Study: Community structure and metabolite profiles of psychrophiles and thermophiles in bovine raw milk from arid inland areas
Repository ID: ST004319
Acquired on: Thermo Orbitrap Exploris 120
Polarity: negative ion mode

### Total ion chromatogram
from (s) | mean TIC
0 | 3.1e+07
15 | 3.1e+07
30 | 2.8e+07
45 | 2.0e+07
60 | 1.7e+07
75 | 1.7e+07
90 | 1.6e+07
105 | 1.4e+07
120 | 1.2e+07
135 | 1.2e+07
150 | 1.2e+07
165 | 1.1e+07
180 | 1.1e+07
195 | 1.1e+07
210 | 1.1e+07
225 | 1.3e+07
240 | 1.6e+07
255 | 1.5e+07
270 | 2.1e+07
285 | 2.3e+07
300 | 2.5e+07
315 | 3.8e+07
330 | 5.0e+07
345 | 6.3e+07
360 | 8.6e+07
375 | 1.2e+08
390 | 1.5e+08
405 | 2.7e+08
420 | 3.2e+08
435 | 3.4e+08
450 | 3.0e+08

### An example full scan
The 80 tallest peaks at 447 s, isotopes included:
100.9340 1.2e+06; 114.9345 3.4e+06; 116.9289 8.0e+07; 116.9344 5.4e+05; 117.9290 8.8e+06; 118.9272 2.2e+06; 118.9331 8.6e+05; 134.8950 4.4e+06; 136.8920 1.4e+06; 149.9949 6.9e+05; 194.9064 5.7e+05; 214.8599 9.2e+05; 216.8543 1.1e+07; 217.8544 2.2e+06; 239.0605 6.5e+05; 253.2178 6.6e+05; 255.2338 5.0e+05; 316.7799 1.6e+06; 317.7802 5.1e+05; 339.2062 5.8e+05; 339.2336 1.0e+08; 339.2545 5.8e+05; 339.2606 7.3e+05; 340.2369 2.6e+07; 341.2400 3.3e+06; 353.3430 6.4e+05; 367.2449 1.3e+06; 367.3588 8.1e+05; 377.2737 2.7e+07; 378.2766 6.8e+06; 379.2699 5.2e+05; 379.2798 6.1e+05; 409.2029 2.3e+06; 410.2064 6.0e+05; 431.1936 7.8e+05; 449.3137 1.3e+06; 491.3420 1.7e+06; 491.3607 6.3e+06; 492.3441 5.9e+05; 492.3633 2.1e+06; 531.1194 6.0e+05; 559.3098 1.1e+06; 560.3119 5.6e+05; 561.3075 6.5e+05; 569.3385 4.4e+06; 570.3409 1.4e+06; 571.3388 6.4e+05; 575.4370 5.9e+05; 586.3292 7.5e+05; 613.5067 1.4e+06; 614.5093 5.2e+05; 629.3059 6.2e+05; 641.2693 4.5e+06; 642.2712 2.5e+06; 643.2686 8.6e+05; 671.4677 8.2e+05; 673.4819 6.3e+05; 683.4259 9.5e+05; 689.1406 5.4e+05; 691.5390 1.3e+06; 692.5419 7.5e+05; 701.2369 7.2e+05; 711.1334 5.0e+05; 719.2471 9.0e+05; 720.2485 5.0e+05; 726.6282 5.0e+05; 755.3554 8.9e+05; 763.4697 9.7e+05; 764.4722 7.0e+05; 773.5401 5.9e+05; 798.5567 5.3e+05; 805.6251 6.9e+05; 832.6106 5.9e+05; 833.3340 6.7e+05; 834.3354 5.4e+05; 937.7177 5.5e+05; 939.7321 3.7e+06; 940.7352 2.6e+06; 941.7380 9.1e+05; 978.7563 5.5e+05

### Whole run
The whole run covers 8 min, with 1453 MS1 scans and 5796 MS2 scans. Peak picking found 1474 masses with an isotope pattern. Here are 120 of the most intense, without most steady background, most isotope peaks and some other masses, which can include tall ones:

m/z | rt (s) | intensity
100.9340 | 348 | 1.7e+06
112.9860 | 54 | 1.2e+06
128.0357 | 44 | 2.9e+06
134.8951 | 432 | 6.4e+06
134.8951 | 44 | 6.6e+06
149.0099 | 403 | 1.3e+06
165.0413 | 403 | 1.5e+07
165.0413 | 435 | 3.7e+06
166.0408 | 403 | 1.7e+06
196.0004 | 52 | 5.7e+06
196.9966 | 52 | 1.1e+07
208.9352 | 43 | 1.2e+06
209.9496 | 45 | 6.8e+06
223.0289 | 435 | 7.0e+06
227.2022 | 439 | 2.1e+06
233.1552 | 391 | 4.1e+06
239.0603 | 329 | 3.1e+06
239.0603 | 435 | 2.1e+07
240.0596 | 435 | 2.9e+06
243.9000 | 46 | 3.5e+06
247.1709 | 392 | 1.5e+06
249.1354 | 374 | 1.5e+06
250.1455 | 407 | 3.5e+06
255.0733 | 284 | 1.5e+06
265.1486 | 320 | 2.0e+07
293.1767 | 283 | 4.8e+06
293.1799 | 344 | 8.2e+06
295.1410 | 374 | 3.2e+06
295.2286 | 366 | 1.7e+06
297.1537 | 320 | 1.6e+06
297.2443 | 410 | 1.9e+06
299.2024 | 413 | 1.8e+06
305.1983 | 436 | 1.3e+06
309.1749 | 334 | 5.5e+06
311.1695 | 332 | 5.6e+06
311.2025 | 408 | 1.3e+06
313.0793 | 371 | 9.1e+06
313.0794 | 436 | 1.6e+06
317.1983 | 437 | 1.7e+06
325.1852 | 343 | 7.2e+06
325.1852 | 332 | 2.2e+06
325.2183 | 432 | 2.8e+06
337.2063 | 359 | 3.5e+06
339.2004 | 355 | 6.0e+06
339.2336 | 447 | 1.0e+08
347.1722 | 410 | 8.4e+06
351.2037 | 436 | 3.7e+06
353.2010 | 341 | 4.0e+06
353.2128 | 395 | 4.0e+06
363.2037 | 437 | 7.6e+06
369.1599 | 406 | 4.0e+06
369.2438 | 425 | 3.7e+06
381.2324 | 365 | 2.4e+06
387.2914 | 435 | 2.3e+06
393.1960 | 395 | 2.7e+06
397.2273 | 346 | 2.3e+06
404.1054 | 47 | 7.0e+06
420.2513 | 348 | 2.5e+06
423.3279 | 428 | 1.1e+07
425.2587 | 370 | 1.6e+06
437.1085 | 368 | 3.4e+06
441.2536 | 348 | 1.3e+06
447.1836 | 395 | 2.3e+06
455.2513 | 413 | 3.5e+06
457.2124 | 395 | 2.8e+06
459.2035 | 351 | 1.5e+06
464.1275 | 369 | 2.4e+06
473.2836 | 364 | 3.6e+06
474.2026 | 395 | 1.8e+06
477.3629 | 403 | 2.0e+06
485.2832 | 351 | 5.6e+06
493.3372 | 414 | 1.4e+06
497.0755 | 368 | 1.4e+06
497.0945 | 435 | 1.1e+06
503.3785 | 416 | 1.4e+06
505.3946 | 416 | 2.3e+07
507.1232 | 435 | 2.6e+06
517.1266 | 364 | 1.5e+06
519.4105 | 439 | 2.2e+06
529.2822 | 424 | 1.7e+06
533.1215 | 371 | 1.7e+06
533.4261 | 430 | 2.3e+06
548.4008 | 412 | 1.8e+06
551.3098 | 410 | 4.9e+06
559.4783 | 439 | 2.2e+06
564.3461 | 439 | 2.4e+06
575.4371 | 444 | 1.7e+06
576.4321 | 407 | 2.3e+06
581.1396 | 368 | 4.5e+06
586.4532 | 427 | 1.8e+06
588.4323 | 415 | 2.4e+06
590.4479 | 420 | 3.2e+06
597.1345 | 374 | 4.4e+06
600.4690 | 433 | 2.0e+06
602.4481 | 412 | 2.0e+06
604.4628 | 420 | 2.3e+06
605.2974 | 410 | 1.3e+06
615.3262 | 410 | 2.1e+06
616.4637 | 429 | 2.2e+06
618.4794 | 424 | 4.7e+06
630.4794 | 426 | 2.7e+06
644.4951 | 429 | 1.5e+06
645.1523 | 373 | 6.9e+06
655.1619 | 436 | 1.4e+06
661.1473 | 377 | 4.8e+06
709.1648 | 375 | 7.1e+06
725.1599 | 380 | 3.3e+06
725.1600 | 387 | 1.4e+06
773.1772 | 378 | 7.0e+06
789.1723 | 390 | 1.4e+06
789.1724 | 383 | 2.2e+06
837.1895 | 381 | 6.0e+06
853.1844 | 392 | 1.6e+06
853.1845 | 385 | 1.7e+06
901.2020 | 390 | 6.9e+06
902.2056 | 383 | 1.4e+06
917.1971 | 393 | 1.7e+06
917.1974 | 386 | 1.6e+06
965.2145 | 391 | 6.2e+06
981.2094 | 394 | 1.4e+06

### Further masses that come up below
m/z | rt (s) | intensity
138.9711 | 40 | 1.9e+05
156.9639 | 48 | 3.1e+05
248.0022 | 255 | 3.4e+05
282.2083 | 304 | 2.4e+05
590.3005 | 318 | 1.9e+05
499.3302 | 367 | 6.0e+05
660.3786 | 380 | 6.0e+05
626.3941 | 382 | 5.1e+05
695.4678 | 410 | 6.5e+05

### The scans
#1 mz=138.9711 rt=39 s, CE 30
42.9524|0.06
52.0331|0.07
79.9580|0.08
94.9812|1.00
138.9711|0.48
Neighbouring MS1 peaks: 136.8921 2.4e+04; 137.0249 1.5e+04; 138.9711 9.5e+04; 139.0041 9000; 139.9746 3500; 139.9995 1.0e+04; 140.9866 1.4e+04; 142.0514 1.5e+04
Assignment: Tentatively Sulfoacetic acid, O=C(O)CS(=O)(=O)O (C2H4O5S, [M-H]-). Confidence 0.63. Likely class: Organic sulfonic acids and derivatives.
Chance of each structure for C2H4O5S [M-H]-:
Sulfoacetic acid, O=C(O)CS(=O)(=O)O 63%
carboxy methanesulfonate, CS(=O)(=O)OC(=O)O 6%
methoxy(oxo)methanesulfonic acid, COC(=O)S(=O)(=O)O 3%
not listed 28%
Peak assignments:
138.9711 = precursor
94.9812 = CH3O3S- (loss of CO2)

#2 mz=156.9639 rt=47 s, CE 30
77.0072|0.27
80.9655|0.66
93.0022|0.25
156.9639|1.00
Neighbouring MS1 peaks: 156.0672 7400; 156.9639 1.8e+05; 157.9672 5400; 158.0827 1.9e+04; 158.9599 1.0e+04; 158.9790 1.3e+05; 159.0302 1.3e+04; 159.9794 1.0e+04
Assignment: Tentatively 1-hydroxy-2-sulfosulfanylethane, O=S(=O)(O)SCCO (C2H6O4S2, [M-H]-). Confidence 0.67. Likely class: Organic sulfuric acids and derivatives.
Chance of each structure for C2H6O4S2 [M-H]-:
1-hydroxy-2-sulfosulfanylethane, O=S(=O)(O)SCCO 67%
sulfosulfanyloxyethane, CCOSS(=O)(=O)O 6%
not listed 27%
Peak assignments:
156.9639 = precursor
93.0022 = C2H5O2S- (loss of O2S)
80.9655 = HO3S- (loss of C2H4OS)
77.0072 = C2H5OS- (loss of SO3)

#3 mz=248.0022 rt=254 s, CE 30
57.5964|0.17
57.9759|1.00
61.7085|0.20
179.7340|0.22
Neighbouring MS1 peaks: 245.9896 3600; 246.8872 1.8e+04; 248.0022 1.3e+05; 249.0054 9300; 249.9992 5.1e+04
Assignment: Clothianidin, CN=C(NCc1cnc(Cl)s1)N[N+](=O)[O-]; C6H8ClN5O2S, [M-H]-. No standard was run. Confidence 0.93. Likely class: Azoles. This scan alone may not settle the call.
Chance of each structure for C6H8ClN5O2S [M-H]-:
Clothianidin, CN=C(NCc1cnc(Cl)s1)N[N+](=O)[O-] 93%
not listed 7%
Peak assignments:
57.9759 = CNS-

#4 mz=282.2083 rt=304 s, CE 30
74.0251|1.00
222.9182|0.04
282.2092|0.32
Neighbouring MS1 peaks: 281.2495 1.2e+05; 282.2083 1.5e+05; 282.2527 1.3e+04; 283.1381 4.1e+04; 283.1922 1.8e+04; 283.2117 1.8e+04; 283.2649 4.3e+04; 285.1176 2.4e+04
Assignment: A weak lead: FA 14:1 amide of glycine, C16H29NO3, [M-H]-. This scan alone may not settle the call. Confidence 0.52.
Peak assignments:
282.2092 = precursor
74.0251 = C2H4NO2-

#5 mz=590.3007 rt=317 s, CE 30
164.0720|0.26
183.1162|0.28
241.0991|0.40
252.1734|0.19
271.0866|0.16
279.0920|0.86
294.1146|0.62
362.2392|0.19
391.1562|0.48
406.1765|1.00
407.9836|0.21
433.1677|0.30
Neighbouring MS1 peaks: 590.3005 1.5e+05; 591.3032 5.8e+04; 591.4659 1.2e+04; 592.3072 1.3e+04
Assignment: [M-H]- of C32H41N5O6; a weak lead is Nummularine B, CNC(C)C(=O)NC(C(=O)N1CCC2Oc3ccc(OC)c(c3)C=CNC(=O)C(Cc3ccccc3)NC(=O)C21)C(C)C or something close to it. Confidence 0.60.
Peak assignments:
433.1677 = C26H25O6-
406.1765 = C23H24N3O4-
391.1562 = C24H23O5-
294.1146 = C18H16NO3-
279.0920 = C17H13NO3-•
241.0991 = C14H13N2O2-
164.0720 = C9H10NO2-

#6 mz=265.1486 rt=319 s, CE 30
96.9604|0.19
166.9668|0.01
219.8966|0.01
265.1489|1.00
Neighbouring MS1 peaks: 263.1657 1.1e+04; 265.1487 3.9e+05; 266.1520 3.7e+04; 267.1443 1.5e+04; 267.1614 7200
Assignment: Likely formula C12H26O4S ([M-H]-, ion C12H25O4S-). Confidence 0.85. Likely class: Organic sulfuric acids and derivatives.
Peak assignments:
265.1489 = precursor
96.9604 = HO4S-

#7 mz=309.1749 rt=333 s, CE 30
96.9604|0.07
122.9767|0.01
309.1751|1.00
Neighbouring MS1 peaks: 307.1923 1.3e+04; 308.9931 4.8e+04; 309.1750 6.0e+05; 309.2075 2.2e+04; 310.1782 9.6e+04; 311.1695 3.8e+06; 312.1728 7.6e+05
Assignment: Likely C12-ae1s (tentative), CCCCCCCCCCCCOCCOS(=O)(=O)O or a close isomer (C14H30O5S, [M-H]-). Confidence 0.81. Likely class: Organic sulfuric acids and derivatives.
Peak assignments:
309.1751 = precursor
122.9767 = C2H3O4S-
96.9604 = HO4S-

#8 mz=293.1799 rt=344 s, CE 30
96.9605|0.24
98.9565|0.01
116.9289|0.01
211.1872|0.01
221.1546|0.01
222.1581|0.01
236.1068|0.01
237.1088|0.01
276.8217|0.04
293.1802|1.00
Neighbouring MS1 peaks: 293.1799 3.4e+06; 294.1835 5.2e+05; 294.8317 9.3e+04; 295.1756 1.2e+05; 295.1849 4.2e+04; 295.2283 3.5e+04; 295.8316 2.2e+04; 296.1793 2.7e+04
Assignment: [M-H]- of C14H30O4S; a weak lead is Myristyl sulfate, CCCCCCCCCCCCCCOS(=O)(=O)O or something close to it. Confidence 0.63. Likely class: Organic sulfuric acids and derivatives. This scan alone may not settle the call.
Peak assignments:
293.1802 = precursor
221.1546 = C14H21O2-
96.9605 = HO4S-

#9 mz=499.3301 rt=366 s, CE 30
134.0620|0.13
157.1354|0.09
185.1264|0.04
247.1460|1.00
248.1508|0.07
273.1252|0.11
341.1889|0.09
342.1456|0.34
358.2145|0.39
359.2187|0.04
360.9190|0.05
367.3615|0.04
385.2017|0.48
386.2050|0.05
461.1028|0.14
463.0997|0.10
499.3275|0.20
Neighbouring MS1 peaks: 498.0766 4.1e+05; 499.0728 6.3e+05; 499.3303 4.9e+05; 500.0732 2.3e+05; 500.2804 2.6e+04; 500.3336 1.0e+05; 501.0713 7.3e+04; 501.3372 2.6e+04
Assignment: [M-H]- of C28H44N4O4; a weak lead is Adouetine X, CCC(C)C1N=C(O)C(NC(=O)C(CC(C)C)N(C)C)C(C(C)C)Oc2ccc(cc2)C=CN=C1O or something close to it. Confidence 0.63. Likely class: Carboxylic acids and derivatives. The spectrum may be mixed.
Chance of each structure for C28H44N4O4 [M-H]-:
Adouetine X, CCC(C)C1N=C(O)C(NC(=O)C(CC(C)C)N(C)C)C(C(C)C)Oc2ccc(cc2)C=CN=C1O 8%
franganine, CC(C)CC1NC(=O)C(NC(=O)C(CC(C)C)N(C)C)C(C(C)C)Oc2ccc(cc2)C=CNC1=O 6%
not listed 86%
Peak assignments:
499.3275 = precursor
385.2017 = C21H27N3O4-•
358.2145 = C20H28N3O3-
342.1456 = C18H20N3O4-
341.1889 = C20H25N2O3-
273.1252 = C15H17N2O3-
247.1460 = C14H19N2O2-
157.1354 = C8H17N2O-
134.0620 = C8H8NO-

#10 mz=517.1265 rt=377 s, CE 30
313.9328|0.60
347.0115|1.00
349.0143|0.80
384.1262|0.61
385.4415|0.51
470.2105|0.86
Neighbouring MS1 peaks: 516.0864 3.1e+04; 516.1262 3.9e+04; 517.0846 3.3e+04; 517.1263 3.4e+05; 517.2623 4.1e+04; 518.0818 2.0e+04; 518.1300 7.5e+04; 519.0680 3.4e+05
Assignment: Tentatively Fluzoparib, O=C(c1cc(Cc2n[nH]c(=O)c3ccccc23)ccc1F)N1CCn2nc(C(F)(F)F)nc2C1 (C22H16F4N6O2, [M+HCOO]-). Confidence 0.52.

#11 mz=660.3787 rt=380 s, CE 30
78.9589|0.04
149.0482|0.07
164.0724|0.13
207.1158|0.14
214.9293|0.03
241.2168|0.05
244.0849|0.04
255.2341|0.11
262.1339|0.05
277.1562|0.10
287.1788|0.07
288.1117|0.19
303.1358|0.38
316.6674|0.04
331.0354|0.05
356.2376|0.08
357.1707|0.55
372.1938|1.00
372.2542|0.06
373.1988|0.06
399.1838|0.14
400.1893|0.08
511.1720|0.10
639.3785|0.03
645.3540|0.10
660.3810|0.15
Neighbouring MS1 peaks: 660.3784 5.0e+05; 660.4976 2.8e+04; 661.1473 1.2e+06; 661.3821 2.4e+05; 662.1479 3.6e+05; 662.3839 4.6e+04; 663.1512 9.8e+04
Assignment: [M-H]- of C37H51N5O6; a weak lead is CCC(C)C1NC(=O)C2C(CCN2C(=O)C(CC(C)C)NC(=O)C(Cc2ccccc2)N(C)C)Oc2ccc(c(OC)c2)C=CNC1=O or something close to it. Confidence 0.52. Likely class: Carboxylic acids and derivatives. The spectrum may be mixed.
Peak assignments:
660.3810 = precursor
400.1893 = C21H26N3O5-
372.1938 = C20H26N3O4-
357.1707 = C21H25O5-
356.2376 = C26H30N-
303.1358 = C16H19N2O4-
288.1117 = C13H14N5O3-
277.1562 = C15H21N2O3-
255.2341 = C16H31O2-
164.0724 = C9H10NO2-

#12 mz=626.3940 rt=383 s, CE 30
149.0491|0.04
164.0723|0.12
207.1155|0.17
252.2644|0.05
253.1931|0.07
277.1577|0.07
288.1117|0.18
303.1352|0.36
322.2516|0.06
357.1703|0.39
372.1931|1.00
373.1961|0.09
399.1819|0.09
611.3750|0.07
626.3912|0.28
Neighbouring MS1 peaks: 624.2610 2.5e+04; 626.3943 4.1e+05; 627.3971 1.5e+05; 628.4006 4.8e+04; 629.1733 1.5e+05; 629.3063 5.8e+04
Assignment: [M-H]- of C34H53N5O6; a weak lead is CCC(C)C1NC(=O)C2C(CCN2C(=O)C(NC(=O)C(CC(C)C)N(C)C)C(C)CC)Oc2ccc(OC)c(c2)C=CNC1=O or something close to it. Confidence 0.50. Likely class: Carboxylic acids and derivatives.
Peak assignments:
626.3912 = precursor
399.1819 = C23H27O6-
372.1931 = C20H26N3O4-
322.2516 = C18H32N3O2-
303.1352 = C16H19N2O4-
288.1117 = C13H14N5O3-
277.1577 = C15H21N2O3-
253.1931 = C14H25N2O2-
164.0723 = C9H10NO2-

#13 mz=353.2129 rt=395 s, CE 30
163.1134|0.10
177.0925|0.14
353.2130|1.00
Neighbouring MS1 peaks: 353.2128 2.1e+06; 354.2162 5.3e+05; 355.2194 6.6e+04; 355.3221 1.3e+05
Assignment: Likely formula C23H30O3 ([M-H]-, ion C23H29O3-). Confidence 1.00. Likely class: Benzene and substituted derivatives.
Chance of each structure for C23H30O3 [M-H]-:
Cc1cc(Cc2cc(C)cc(C(C)(C)C=O)c2O)c(O)c(C(C)(C)C)c1 (in silico) 10%
Cc1cc(C(C)(C)C)cc(Cc2cc(C(C)(C)C)cc(C=O)c2O)c1O 9%
Cc1cc(Cc2cc(C=O)cc(C(C)(C)C)c2O)c(O)c(C(C)(C)C)c1 (in silico) 4%
bis(3-tert-butyl-2-hydroxy-5-methylphenyl)methanone, Cc1cc(C(=O)c2cc(C)cc(C(C)(C)C)c2O)c(O)c(C(C)(C)C)c1 3%
not listed 74%
Peak assignments:
353.2130 = precursor
177.0925 = C11H13O2-
163.1134 = C11H15O-

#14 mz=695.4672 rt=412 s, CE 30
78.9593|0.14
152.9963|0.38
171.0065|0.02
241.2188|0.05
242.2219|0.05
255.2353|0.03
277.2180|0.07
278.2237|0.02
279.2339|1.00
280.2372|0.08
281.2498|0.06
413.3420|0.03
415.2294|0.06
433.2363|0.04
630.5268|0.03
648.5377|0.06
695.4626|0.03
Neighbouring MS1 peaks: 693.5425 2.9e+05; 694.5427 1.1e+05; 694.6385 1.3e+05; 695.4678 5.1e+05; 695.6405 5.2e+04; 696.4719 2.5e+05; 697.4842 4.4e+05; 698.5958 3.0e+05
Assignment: Fragments are those of a phosphatidic acid. Mass fits PA 18:2_18:2, C39H69O8P, as [M-H]-.
Peak assignments:
695.4626 = precursor
281.2498 = C18H33O2-
279.2339 = C18H31O2-
277.2180 = C18H29O2-
241.2188 = C15H29O2-
152.9963 = C3H6O5P-
78.9593 = O3P-

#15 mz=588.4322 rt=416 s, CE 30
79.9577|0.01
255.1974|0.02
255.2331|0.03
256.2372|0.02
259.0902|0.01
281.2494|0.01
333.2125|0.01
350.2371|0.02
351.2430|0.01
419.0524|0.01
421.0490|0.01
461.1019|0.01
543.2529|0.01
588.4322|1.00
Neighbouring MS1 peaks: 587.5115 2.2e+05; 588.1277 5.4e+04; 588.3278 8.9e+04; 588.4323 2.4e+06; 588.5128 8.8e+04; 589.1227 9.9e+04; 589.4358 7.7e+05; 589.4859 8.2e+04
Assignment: Likely formula C32H63NO6S ([M-H]-, ion C32H62NO6S-). Confidence 0.96. Likely class: Fatty Acyls.
Chance of each structure for C32H63NO6S [M-H]-:
CC(C)CCCCCCCCCCCC(O)C(CS(=O)(=O)O)NC(=O)C(=O)CCCCCCCCCCC(C)C 29%
CCCCCC=CCCCCCCC(O)C(=O)NC(CS(=O)(=O)O)C(O)CCCCCCCCCCCCCC 17%
not listed 54%
Peak assignments:
588.4322 = precursor
350.2371 = C17H36NO4S-
333.2125 = C17H33O4S-
281.2494 = C18H33O2-
259.0902 = C11H17NO4S-•
255.2331 = C16H31O2-
255.1974 = C15H27O3-

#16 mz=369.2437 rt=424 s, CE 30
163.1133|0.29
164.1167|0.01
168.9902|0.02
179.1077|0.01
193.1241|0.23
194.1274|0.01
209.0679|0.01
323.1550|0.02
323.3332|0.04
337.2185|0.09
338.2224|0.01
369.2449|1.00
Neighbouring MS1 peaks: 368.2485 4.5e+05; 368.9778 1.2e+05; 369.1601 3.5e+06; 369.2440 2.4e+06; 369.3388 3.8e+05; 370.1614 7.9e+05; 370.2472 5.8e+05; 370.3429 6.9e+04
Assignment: Likely formula C24H34O3 ([M-H]-, ion C24H33O3-). Confidence 0.99.
Peak assignments:
369.2449 = precursor
337.2185 = C23H29O2- (loss of CH4O)
193.1241 = C12H17O2-
163.1133 = C11H15O-

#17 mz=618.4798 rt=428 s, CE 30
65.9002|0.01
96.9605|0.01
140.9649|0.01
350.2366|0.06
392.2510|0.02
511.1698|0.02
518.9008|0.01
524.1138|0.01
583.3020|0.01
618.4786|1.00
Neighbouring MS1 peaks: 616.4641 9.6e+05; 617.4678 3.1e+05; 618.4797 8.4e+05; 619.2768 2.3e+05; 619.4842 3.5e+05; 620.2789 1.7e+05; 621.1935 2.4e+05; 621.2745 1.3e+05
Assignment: Likely formula C34H69NO6S ([M-H]-, ion C34H68NO6S-). This scan alone may not settle the call. Confidence 0.88.
Chance of each structure for C34H69NO6S [M-H]-:
Sulfobacin A, CC(C)CCCCCCCCCCCC(O)CC(=O)NC(CS(=O)(=O)O)C(O)CCCCCCCCCCCC(C)C 30%
CCCCCCCCCCCCCCCC(O)C(=O)NC(CS(=O)(=O)O)C(O)CCCCCCCCCCCCCC 4%
not listed 66%
Peak assignments:
618.4786 = precursor
350.2366 = C17H36NO4S-
96.9605 = HO4S-

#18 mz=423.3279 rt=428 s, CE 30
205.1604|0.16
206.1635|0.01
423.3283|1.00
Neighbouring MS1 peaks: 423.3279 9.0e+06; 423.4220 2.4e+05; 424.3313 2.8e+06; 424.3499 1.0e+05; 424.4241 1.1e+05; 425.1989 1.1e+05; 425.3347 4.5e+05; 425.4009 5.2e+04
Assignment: Likely formula C29H44O2 ([M-H]-, ion C29H43O2-). Confidence 0.99. Likely class: Benzene and substituted derivatives.
Chance of each structure for C29H44O2 [M-H]-:
CC(C)(C)c1cc(Cc2cc(C(C)(C)C)cc(C(C)(C)C)c2O)c(O)c(C(C)(C)C)c1 21%
Antioxidant 702, CC(C)(C)c1cc(Cc2cc(C(C)(C)C)c(O)c(C(C)(C)C)c2)cc(C(C)(C)C)c1O 8%
CC(C)(C)CC(C)(C)c1ccc(O)c(Cc2cc(C(C)(C)CC(C)(C)C)ccc2O)c1 8%
CC(C)(C)c1cc(O)c(Cc2c(O)cc(C(C)(C)C)cc2C(C)(C)C)c(C(C)(C)C)c1 4%
not listed 59%
Peak assignments:
423.3283 = precursor
205.1604 = C14H21O-

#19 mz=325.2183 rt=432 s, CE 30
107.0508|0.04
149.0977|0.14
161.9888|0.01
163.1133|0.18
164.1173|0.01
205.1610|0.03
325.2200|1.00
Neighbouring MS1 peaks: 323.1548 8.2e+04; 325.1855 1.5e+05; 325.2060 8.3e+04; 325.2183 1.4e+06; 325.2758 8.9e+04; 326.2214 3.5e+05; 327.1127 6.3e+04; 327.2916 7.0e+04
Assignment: Likely formula C22H30O2 ([M-H]-, ion C22H29O2-). Confidence 1.00. Likely class: Benzene and substituted derivatives.
Chance of each structure for C22H30O2 [M-H]-:
Cc1cc(Cc2cc(C)cc(C(C)(C)C)c2O)c(O)c(C(C)C)c1 15%
2,4-ditert-butyl-6-[(2-hydroxy-5-methylphenyl)methyl]phenol, Cc1ccc(O)c(Cc2cc(C(C)(C)C)cc(C(C)(C)C)c2O)c1 6%
2,6-ditert-butyl-4-[(2-hydroxy-5-methylphenyl)methyl]phenol, Cc1ccc(O)c(Cc2cc(C(C)(C)C)c(O)c(C(C)(C)C)c2)c1 3%
not listed 76%
Peak assignments:
325.2200 = precursor
205.1610 = C14H21O-
163.1133 = C11H15O-
149.0977 = C10H13O-
107.0508 = C7H7O-

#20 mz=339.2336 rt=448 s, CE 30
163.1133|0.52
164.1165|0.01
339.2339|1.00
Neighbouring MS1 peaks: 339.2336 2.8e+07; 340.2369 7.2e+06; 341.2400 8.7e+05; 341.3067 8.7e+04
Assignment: [M-H]- of C23H32O2, probably 2,2`-Methylenebis(6-tert-butyl-p-cresol), Cc1cc(Cc2cc(C)cc(C(C)(C)C)c2O)c(O)c(C(C)(C)C)c1. Confidence 0.88. Likely class: Benzene and substituted derivatives.
Chance of each structure for C23H32O2 [M-H]-:
2,2`-Methylenebis(6-tert-butyl-p-cresol), Cc1cc(Cc2cc(C)cc(C(C)(C)C)c2O)c(O)c(C(C)(C)C)c1 88%
not listed 12%
Peak assignments:
339.2339 = precursor
163.1133 = C11H15O- (*c1cc(C)cc(C(C)(C)C)c1O)

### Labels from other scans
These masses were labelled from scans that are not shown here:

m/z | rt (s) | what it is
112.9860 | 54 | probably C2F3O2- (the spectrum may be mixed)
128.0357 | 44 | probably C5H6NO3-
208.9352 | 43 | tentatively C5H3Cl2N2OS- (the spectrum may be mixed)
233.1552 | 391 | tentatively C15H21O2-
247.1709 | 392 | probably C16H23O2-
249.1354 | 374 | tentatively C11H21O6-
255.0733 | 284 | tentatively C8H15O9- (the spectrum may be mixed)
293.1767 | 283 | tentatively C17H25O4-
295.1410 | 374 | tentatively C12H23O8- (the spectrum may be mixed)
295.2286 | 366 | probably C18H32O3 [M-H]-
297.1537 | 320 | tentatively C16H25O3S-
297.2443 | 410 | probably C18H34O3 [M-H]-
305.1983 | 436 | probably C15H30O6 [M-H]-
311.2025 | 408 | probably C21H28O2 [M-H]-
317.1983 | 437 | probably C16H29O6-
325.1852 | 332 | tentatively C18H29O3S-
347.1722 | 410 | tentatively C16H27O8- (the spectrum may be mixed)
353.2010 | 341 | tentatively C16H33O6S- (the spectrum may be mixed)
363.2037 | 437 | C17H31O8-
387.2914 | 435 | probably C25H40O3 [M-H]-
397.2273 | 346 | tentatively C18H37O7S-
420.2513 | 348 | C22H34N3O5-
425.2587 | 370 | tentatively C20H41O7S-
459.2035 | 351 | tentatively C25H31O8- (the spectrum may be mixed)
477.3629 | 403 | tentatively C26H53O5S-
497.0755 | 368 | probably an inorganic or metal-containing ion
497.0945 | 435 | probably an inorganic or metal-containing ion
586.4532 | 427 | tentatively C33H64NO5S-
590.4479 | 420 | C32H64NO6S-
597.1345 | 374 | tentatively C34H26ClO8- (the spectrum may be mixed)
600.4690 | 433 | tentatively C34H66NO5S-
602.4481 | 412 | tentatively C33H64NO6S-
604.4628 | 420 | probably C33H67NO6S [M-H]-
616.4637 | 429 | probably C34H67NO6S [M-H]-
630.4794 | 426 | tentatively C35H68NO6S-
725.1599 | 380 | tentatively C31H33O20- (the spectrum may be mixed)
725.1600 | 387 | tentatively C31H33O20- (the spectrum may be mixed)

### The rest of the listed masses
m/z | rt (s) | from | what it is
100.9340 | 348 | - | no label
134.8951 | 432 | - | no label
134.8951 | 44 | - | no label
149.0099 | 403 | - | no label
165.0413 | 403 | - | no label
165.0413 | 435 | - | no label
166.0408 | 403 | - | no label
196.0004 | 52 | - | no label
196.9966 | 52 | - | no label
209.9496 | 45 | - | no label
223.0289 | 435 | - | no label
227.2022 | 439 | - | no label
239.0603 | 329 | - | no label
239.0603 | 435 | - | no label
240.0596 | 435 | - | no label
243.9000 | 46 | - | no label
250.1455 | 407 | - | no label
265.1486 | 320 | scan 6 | probably C12H26O4S [M-H]-
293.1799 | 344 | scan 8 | tentatively Myristyl sulfate or an isomer, C14H30O4S [M-H]-, usually a lab contaminant
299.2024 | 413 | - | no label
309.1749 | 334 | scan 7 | likely C12-ae1s (tentative) or an isomer, C14H30O5S [M-H]-, usually a lab contaminant
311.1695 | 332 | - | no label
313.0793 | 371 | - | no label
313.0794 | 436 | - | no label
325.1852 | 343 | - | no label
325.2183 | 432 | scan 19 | probably C22H30O2 [M-H]-
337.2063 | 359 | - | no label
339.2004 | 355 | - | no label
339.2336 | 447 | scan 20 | likely 2,2`-Methylenebis(6-tert-butyl-p-cresol), C23H32O2 [M-H]-, usually a lab contaminant
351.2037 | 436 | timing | probably [M+HCOO]- of the molecule that gives 305.1983 (C15H30O6)
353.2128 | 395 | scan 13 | probably C23H30O3 [M-H]-
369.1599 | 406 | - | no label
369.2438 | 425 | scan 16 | probably C24H34O3 [M-H]-
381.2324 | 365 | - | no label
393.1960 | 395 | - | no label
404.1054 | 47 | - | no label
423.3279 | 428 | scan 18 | probably C29H44O2 [M-H]-
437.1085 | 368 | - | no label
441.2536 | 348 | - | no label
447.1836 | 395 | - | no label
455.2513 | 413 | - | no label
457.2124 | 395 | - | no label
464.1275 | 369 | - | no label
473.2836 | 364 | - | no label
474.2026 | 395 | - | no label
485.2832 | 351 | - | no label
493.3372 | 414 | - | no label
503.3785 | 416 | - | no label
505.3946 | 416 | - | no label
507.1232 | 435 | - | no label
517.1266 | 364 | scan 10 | tentatively Fluzoparib, C22H16F4N6O2 [M+HCOO]-
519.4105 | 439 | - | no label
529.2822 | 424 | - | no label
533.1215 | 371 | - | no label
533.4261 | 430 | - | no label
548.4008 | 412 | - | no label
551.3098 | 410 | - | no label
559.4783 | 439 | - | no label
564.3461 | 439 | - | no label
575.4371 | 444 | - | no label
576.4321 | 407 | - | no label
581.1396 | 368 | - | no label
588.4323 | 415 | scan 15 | probably C32H63NO6S [M-H]-
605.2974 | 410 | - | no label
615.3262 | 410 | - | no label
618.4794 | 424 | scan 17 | probably C34H69NO6S [M-H]-
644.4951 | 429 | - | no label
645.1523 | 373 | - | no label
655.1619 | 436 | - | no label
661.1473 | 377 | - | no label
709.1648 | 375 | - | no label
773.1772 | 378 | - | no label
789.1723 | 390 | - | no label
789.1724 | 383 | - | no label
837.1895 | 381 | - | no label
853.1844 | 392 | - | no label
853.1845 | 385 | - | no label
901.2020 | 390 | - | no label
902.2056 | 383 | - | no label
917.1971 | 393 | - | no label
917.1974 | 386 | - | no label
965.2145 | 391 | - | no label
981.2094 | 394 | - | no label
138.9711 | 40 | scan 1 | tentatively Sulfoacetic acid, C2H4O5S [M-H]-
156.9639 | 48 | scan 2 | tentatively 1-hydroxy-2-sulfosulfanylethane, C2H6O4S2 [M-H]-
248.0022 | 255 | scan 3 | likely Clothianidin, C6H8ClN5O2S [M-H]-
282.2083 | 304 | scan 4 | tentatively FA 14:1 amide of glycine, C16H29NO3 [M-H]-
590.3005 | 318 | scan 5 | tentatively Nummularine B or an isomer, C32H41N5O6 [M-H]-
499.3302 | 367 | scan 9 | tentatively Adouetine X or an isomer, C28H44N4O4 [M-H]- (the spectrum may be mixed)
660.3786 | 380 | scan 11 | tentatively CCC(C)C1NC(=O)C2C(CCN2C(=O)C(CC(C)C)NC(=O)C(Cc2ccccc2)N(C)C)Oc2ccc(c(OC)c2)C=CNC1=O or an isomer, C37H51N5O6 [M-H]- (the spectrum may be mixed)
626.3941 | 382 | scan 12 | tentatively CCC(C)C1NC(=O)C2C(CCN2C(=O)C(NC(=O)C(CC(C)C)N(C)C)C(C)CC)Oc2ccc(OC)c(c2)C=CNC1=O or an isomer, C34H53N5O6 [M-H]-
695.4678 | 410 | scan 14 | PA 18:2_18:2, C39H69O8P [M-H]-

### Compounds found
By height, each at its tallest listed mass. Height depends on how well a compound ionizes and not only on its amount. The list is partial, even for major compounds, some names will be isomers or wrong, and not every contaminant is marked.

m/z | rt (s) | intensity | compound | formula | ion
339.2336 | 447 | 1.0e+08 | likely 2,2`-Methylenebis(6-tert-butyl-p-cresol), usually a lab contaminant | C23H32O2 | [M-H]-
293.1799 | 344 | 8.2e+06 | tentatively Myristyl sulfate or an isomer, usually a lab contaminant | C14H30O4S | [M-H]-
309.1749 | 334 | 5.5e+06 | likely C12-ae1s (tentative) or an isomer, usually a lab contaminant | C14H30O5S | [M-H]-
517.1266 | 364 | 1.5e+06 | tentatively Fluzoparib | C22H16F4N6O2 | [M+HCOO]-
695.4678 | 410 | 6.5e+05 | PA 18:2_18:2 | C39H69O8P | [M-H]-
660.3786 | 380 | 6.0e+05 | tentatively CCC(C)C1NC(=O)C2C(CCN2C(=O)C(CC(C)C)NC(=O)C(Cc2ccccc2)N(C)C)Oc2ccc(c(OC)c2)C=CNC1=O or an isomer (the spectrum may be mixed) | C37H51N5O6 | [M-H]-
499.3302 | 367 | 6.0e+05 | tentatively Adouetine X or an isomer (the spectrum may be mixed) | C28H44N4O4 | [M-H]-
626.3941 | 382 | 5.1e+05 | tentatively CCC(C)C1NC(=O)C2C(CCN2C(=O)C(NC(=O)C(CC(C)C)N(C)C)C(C)CC)Oc2ccc(OC)c(c2)C=CNC1=O or an isomer | C34H53N5O6 | [M-H]-
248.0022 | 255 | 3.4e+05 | likely Clothianidin | C6H8ClN5O2S | [M-H]-
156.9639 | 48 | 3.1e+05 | tentatively 1-hydroxy-2-sulfosulfanylethane | C2H6O4S2 | [M-H]-
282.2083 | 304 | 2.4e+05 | tentatively FA 14:1 amide of glycine | C16H29NO3 | [M-H]-
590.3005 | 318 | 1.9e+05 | tentatively Nummularine B or an isomer | C32H41N5O6 | [M-H]-
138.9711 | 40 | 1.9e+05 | tentatively Sulfoacetic acid | C2H4O5S | [M-H]-